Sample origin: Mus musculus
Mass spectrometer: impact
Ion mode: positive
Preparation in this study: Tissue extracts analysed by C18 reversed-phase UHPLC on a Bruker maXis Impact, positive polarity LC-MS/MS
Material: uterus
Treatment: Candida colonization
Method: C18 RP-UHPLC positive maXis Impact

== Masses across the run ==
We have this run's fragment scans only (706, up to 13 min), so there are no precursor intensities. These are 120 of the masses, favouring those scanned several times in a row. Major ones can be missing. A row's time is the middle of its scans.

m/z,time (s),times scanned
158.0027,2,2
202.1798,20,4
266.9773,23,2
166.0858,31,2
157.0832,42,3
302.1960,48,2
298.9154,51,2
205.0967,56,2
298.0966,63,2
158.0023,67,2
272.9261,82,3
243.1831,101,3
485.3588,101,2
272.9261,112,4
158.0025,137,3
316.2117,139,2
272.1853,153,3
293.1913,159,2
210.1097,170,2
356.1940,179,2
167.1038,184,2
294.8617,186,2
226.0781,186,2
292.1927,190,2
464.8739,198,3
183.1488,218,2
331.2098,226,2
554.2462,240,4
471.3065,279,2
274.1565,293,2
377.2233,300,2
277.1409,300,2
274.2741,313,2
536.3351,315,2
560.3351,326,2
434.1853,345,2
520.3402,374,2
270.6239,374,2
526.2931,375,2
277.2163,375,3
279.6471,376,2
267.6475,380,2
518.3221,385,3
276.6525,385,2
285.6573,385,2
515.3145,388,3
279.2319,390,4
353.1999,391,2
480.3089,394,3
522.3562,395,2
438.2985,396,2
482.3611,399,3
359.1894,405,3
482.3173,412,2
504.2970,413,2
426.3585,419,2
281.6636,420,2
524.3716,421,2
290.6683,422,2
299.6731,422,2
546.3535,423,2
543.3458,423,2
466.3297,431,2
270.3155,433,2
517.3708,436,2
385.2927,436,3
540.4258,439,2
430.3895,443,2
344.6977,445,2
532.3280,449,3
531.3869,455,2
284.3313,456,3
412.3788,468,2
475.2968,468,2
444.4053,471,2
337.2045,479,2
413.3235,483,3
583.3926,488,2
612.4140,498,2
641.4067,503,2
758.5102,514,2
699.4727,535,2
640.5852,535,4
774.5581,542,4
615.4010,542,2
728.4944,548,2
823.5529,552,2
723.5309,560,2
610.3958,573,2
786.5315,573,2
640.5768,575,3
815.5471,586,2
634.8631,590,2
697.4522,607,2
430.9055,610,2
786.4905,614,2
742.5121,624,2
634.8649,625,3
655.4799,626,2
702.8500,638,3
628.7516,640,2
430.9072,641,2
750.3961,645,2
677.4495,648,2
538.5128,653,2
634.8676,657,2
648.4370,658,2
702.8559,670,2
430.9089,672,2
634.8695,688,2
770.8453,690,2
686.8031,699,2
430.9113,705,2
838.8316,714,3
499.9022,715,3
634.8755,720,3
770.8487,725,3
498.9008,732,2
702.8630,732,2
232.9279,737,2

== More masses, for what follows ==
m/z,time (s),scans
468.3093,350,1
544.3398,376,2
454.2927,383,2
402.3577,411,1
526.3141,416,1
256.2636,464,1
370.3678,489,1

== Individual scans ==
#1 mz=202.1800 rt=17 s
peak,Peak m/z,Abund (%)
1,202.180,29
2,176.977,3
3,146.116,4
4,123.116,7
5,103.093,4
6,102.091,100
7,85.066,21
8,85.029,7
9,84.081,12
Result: C11H23NO2, seen as [M+H]+. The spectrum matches 4-Hydroxy-1-(2-hydroxyethyl)-2,2,6,6-tetramethylpiperidine, CC1(C)CC(O)CC(C)(C)N1CCO (MSI level 2).
Peaks: 84.081 C5H10N+ tetrahydropyridinium (piperidine type) | 102.091 C5H12NO+ | 123.116 C9H15+ | 202.180 precursor

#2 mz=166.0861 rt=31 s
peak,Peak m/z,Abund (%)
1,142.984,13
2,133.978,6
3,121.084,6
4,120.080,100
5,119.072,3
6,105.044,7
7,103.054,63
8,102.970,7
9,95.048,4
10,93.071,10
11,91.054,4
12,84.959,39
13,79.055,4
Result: [M+H]+ of C9H11NO2: Phenylalanine, NC(Cc1ccccc1)C(=O)O.
Peaks: 91.054 C7H7+ benzyl/tropylium | 93.071 C7H9+ loss of C2H3NO2 | 95.048 C6H7O+ loss of C3H5NO | 103.054 C8H7+ loss of CH5NO2 | 120.080 C8H10N+ phenylalanine immonium
Ranked candidates for C9H11NO2 [M+H]+: Phenylalanine, NC(Cc1ccccc1)C(=O)O (0.91) | none of these (0.09)

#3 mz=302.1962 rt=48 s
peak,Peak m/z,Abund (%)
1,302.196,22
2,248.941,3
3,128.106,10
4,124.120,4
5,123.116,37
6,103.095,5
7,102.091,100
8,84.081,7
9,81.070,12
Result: [M+H]+ of C15H27NO5; best candidate, uncertain: CC1(C)CC(OC(=O)CCC(=O)O)CC(C)(C)N1CCO.
Peaks: 81.070 C6H9+ | 84.081 C5H10N+ | 102.091 C5H12NO+ | 123.116 C9H15+ | 128.106 C7H14NO+ | 302.196 precursor
Ranked candidates for C15H27NO5 [M+H]+: CC1(C)CC(OC(=O)CCC(=O)O)CC(C)(C)N1CCO (0.66) | CC1(C)CC(O)CC(C)(C)N1CCOC(=O)CCC(=O)O (0.05) | CCON1C(C)(C)CC(OC(=O)CCC(=O)O)CC1(C)C (0.04) | CC(O)N1C(C)(C)CC(OC(=O)CCC(=O)O)CC1(C)C (0.03) | none of these (0.22)

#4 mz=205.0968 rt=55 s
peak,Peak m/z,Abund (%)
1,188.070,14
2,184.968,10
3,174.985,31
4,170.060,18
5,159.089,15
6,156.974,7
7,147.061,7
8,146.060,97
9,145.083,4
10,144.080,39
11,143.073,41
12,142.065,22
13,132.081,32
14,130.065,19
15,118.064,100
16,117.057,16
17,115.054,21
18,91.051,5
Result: Tryptophan, C11H12N2O2, [M+H]+, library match (level 2). SMILES NC(Cc1c[nH]c2ccccc12)C(=O)O.
Peaks: 91.051 C2H7N2O2+ | 115.054 C9H7+ loss of C2H6N2O2 | 117.057 C8H7N+• | 118.064 C8H8N+ loss of C3H5NO2 | 130.065 C9H8N+ indolylmethyl (quinolinium) | 132.081 C9H10N+ loss of C2H3NO2 | 142.065 C10H8N+ loss of CH5NO2 | 143.073 C10H9N+• | 144.080 C10H10N+ loss of CH3NO2 | 146.060 C9H8NO+ loss of C2H5NO | 170.060 C11H8NO+ loss of H2O + NH3 | 188.070 C11H10NO2+ loss of NH3

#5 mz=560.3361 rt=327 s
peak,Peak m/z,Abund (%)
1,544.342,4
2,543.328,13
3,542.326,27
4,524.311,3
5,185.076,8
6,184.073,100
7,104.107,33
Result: Likely the lipid LPC 20:4;O (C28H50NO8P, [M+H]+).
Peaks: 104.107 C5H14NO+ | 184.073 C5H15NO4P+

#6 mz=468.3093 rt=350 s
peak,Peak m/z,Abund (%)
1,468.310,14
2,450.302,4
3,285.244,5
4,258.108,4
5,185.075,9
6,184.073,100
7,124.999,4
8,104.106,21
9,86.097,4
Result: Fragments are those of a lysophosphatidylcholine. Mass fits LPC 14:0, C22H46NO7P, as [M+H]+.
Peaks: 86.097 C5H12N+ | 104.106 C5H14NO+ | 184.073 C5H15NO4P+ | 468.310 precursor

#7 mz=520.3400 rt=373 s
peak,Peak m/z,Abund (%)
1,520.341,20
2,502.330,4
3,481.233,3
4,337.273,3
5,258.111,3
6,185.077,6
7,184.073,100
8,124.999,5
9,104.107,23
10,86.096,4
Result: lysophosphatidylcholine; LPC 18:2; C26H50NO7P; [M+H]+.
Peaks: 104.107 C5H14NO+ | 124.999 C2H6O4P+ | 184.073 C5H15NO4P+ | 520.341 precursor

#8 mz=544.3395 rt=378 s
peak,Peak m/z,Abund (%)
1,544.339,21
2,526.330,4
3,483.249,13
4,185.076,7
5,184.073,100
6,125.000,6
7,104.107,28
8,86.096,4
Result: Likely the lipid LPC 20:4 (C28H50NO7P, [M+H]+).
Peaks: 86.096 C5H12N+ | 104.107 C5H14NO+ | 125.000 C2H6O4P+ | 184.073 C5H15NO4P+ | 544.339 precursor

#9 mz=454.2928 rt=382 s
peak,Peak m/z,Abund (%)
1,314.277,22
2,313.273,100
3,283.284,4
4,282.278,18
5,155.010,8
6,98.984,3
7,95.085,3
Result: LPE 16:0, C21H44NO7P, [M+H]+; lysophosphatidylethanolamine by its class-specific fragments.
Peaks: 155.010 C3H8O5P+ | 282.278 C18H36NO+ | 313.273 C19H37O3+

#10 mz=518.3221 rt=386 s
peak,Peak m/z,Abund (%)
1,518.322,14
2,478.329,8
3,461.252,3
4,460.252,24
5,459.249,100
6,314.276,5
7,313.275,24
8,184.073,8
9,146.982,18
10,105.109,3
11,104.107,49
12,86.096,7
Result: Tentative: LPC 16:0 (C24H50NO7P, [M+Na]+). Compound class: lysophosphatidylcholine.
Peaks: 86.096 C5H12N+ | 104.107 C5H14NO+ | 146.982 C2H5NaO4P+ | 459.249 C21H41NaO7P+ loss of C3H9N

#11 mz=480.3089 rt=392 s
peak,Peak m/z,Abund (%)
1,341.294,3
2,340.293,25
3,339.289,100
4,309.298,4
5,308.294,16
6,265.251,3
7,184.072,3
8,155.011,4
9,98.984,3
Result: lysophosphatidylethanolamine; LPE 18:1; C23H46NO7P; [M+H]+.
Peaks: 308.294 C20H38NO+ | 339.289 C21H39O3+

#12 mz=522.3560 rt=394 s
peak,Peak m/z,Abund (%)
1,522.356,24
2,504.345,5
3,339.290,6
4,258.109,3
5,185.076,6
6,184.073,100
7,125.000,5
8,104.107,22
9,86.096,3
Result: Fragments are those of a lysophosphatidylcholine. Mass fits LPC 18:1, C26H52NO7P, as [M+H]+.
Peaks: 104.107 C5H14NO+ | 125.000 C2H6O4P+ | 184.073 C5H15NO4P+ | 339.290 C21H39O3+ | 504.345 C26H51NO6P+ loss of H2O | 522.356 precursor

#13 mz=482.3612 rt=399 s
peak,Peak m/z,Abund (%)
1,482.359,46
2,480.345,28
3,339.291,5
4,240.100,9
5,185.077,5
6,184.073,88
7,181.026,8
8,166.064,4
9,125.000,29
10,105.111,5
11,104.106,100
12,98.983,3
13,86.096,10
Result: C24H52NO6P, [M+H]+: LPC O-16:0 or an isomer (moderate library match).
Peaks: 104.106 C5H14NO+ | 125.000 C2H6O4P+ | 181.026 C5H10O5P+ | 184.073 C5H15NO4P+ | 240.100 C8H19NO5P+ | 482.359 precursor

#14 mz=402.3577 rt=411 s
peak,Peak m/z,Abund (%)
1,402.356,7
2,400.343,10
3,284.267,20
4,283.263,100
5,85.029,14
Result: [M]+ of C23H48NO4; a weak lead is 2-hexadecanoyloxyethyl-bis(2-hydroxyethyl)-methylazanium, CCCCCCCCCCCCCCCC(=O)OCC[N+](C)(CCO)CCO or something close to it.
Peaks: 85.029 C4H5O2+ | 283.263 C18H35O2+ | 402.356 precursor

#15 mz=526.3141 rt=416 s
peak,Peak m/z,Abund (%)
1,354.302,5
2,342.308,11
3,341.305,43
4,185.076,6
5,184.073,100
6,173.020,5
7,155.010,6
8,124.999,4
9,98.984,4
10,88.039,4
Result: Tentatively the lipid LPS 18:0 (C24H48NO9P, [M+H]+).
Peaks: 88.039 C3H6NO2+ | 124.999 C2H6O4P+ | 155.010 C3H8O5P+ | 173.020 C3H10O6P+ | 184.073 C5H15NO4P+ | 341.305 C21H41O3+

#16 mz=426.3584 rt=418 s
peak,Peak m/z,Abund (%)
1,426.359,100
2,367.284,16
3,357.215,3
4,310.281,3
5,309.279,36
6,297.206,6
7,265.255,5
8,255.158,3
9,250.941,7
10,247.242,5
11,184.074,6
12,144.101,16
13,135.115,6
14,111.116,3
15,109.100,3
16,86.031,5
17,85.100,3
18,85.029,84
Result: Lipid: CAR 18:1 (C25H47NO4, [M+H]+).
Peaks: 85.029 C4H5O2+ | 144.101 C7H14NO2+ | 247.242 C18H31+ | 297.206 C17H29O4+ | 309.279 C20H37O2+ | 367.284 C22H39O4+ loss of C3H9N | 426.359 precursor

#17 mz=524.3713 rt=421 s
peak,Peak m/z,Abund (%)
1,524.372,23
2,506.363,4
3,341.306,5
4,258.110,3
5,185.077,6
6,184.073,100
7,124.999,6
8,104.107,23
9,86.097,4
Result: Level 3: LPC 18:0 | C26H54NO7P | [M+H]+.
Peaks: 86.097 C5H12N+ | 104.107 C5H14NO+ | 124.999 C2H6O4P+ | 184.073 C5H15NO4P+ | 341.306 C21H41O3+ | 524.372 precursor

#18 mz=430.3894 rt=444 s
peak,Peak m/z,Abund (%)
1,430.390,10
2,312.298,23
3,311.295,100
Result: [M]+ of C25H52NO4; a weak lead is bis(2-hydroxyethyl)-methyl-(2-octadecanoyloxyethyl)azanium, CCCCCCCCCCCCCCCCCC(=O)OCC[N+](C)(CCO)CCO or something close to it.
Peaks: 311.295 C20H39O2+ | 430.390 precursor

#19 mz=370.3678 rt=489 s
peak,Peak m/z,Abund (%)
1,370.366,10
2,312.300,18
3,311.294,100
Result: [M]+ of C23H48NO2; probably Choline stearate, CCCCCCCCCCCCCCCCCC(=O)OCC[N+](C)(C)C or a near isomer. Likely class: Organonitrogen compounds.
Peaks: 311.294 C20H39O2+ loss of C3H9N | 370.366 precursor

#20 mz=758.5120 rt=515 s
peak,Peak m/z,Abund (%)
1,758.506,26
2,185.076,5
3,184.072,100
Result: Likely the lipid PC 36:7 (C44H74NO8P, [M+H-H2O]+). This scan alone may not settle the call.
Peaks: 184.072 C5H15NO4P+ | 758.506 precursor

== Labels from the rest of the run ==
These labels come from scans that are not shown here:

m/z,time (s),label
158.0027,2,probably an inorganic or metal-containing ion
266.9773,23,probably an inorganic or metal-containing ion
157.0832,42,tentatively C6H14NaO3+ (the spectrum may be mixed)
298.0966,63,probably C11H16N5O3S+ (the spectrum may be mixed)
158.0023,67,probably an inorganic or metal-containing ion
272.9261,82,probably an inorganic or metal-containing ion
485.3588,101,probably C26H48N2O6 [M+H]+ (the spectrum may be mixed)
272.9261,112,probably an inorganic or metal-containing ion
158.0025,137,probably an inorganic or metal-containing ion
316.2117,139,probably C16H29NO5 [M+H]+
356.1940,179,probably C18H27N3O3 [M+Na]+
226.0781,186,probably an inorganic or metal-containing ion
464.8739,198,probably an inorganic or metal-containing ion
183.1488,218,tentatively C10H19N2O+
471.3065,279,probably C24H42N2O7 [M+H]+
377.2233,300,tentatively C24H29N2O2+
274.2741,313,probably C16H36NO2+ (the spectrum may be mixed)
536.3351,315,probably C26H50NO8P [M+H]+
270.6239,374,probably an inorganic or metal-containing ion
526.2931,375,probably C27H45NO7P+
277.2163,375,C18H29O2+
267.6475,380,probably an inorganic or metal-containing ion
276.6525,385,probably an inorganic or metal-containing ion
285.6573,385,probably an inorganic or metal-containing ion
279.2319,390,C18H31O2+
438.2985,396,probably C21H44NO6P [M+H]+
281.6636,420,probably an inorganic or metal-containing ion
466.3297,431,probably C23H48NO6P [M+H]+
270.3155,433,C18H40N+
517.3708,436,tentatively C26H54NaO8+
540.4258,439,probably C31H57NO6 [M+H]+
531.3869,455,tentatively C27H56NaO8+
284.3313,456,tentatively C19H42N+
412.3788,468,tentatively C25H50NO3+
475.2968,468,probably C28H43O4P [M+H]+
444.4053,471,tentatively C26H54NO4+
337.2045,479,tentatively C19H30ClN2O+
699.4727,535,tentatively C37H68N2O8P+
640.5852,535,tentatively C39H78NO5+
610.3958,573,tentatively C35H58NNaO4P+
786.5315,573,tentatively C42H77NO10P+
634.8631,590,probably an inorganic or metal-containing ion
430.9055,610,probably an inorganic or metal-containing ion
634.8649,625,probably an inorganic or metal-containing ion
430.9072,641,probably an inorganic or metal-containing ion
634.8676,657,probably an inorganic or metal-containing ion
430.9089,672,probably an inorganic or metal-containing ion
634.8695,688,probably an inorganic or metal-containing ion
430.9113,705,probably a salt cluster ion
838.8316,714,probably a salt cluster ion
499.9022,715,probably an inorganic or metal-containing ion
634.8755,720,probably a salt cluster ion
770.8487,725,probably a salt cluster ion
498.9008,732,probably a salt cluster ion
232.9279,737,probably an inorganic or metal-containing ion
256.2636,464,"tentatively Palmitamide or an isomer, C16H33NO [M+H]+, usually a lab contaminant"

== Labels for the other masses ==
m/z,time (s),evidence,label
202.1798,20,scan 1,"putatively 4-Hydroxy-1-(2-hydroxyethyl)-2,2,6,6-tetramethylpiperidine, C11H23NO2 [M+H]+, usually a lab contaminant"
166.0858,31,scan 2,"Phenylalanine, C9H11NO2 [M+H]+"
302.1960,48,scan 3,"tentatively CC1(C)CC(OC(=O)CCC(=O)O)CC(C)(C)N1CCO, C15H27NO5 [M+H]+, usually a lab contaminant"
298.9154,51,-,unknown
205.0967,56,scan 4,"putatively Tryptophan, C11H12N2O2 [M+H]+"
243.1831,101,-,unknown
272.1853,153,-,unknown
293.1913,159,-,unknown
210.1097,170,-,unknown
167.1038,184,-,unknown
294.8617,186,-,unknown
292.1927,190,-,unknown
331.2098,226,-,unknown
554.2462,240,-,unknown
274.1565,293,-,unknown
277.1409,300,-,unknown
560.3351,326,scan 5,"likely LPC 20:4;O, C28H50NO8P [M+H]+"
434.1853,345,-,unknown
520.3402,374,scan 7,"LPC 18:2, C26H50NO7P [M+H]+"
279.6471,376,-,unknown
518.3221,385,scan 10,"tentatively LPC 16:0 or an isomer, C24H50NO7P [M+Na]+"
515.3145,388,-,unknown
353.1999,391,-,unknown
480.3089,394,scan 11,"LPE 18:1, C23H46NO7P [M+H]+"
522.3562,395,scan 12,"LPC 18:1, C26H52NO7P [M+H]+"
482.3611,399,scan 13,"tentatively LPC O-16:0 or an isomer, C24H52NO6P [M+H]+"
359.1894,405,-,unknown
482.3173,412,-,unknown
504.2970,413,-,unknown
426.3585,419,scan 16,"CAR 18:1, C25H47NO4 [M+H]+"
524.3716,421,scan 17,"LPC 18:0, C26H54NO7P [M+H]+"
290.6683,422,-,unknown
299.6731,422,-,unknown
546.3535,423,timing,probably [M+Na]+ of the molecule that gives 524.3716 (LPC 18:0)
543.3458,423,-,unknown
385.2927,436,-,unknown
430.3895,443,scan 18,"tentatively bis(2-hydroxyethyl)-methyl-(2-octadecanoyloxyethyl)azanium or an isomer, C25H52NO4 [M]+, usually a lab contaminant"
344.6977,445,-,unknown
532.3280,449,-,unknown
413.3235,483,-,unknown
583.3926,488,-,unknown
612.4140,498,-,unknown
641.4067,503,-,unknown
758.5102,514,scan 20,"likely PC 36:7, C44H74NO8P [M+H-H2O]+"
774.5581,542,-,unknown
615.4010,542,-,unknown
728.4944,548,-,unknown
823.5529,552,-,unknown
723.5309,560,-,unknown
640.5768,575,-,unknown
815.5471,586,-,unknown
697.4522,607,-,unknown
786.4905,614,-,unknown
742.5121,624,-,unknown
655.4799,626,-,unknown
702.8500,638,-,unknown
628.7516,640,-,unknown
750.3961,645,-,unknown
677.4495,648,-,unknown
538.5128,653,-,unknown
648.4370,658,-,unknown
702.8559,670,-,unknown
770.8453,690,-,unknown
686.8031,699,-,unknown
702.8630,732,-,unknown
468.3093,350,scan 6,"LPC 14:0, C22H46NO7P [M+H]+"
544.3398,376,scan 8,"likely LPC 20:4, C28H50NO7P [M+H]+"
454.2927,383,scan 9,"LPE 16:0, C21H44NO7P [M+H]+"
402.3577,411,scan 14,"tentatively 2-hexadecanoyloxyethyl-bis(2-hydroxyethyl)-methylazanium or an isomer, C23H48NO4 [M]+, usually a lab contaminant"
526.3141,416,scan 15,"tentatively LPS 18:0, C24H48NO9P [M+H]+"
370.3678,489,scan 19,"likely Choline stearate or an isomer, C23H48NO2 [M]+"

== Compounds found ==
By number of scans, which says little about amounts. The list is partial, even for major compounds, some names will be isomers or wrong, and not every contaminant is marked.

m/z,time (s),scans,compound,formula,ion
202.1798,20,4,"putatively 4-Hydroxy-1-(2-hydroxyethyl)-2,2,6,6-tetramethylpiperidine, usually a lab contaminant",C11H23NO2,[M+H]+
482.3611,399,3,tentatively LPC O-16:0 or an isomer,C24H52NO6P,[M+H]+
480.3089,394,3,LPE 18:1,C23H46NO7P,[M+H]+
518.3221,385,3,tentatively LPC 16:0 or an isomer,C24H50NO7P,[M+Na]+
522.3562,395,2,LPC 18:1,C26H52NO7P,[M+H]+
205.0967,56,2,putatively Tryptophan,C11H12N2O2,[M+H]+
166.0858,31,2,Phenylalanine,C9H11NO2,[M+H]+
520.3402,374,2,LPC 18:2,C26H50NO7P,[M+H]+
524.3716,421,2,LPC 18:0,C26H54NO7P,[M+H]+
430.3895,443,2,"tentatively bis(2-hydroxyethyl)-methyl-(2-octadecanoyloxyethyl)azanium or an isomer, usually a lab contaminant",C25H52NO4,[M]+
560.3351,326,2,likely LPC 20:4;O,C28H50NO8P,[M+H]+
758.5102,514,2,likely PC 36:7,C44H74NO8P,[M+H-H2O]+
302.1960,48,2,"tentatively CC1(C)CC(OC(=O)CCC(=O)O)CC(C)(C)N1CCO, usually a lab contaminant",C15H27NO5,[M+H]+
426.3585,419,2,CAR 18:1,C25H47NO4,[M+H]+
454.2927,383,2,LPE 16:0,C21H44NO7P,[M+H]+
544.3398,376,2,likely LPC 20:4,C28H50NO7P,[M+H]+
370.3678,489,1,likely Choline stearate or an isomer,C23H48NO2,[M]+
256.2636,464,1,"tentatively Palmitamide or an isomer, usually a lab contaminant",C16H33NO,[M+H]+
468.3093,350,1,LPC 14:0,C22H46NO7P,[M+H]+
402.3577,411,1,"tentatively 2-hexadecanoyloxyethyl-bis(2-hydroxyethyl)-methylazanium or an isomer, usually a lab contaminant",C23H48NO4,[M]+
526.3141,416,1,tentatively LPS 18:0,C24H48NO9P,[M+H]+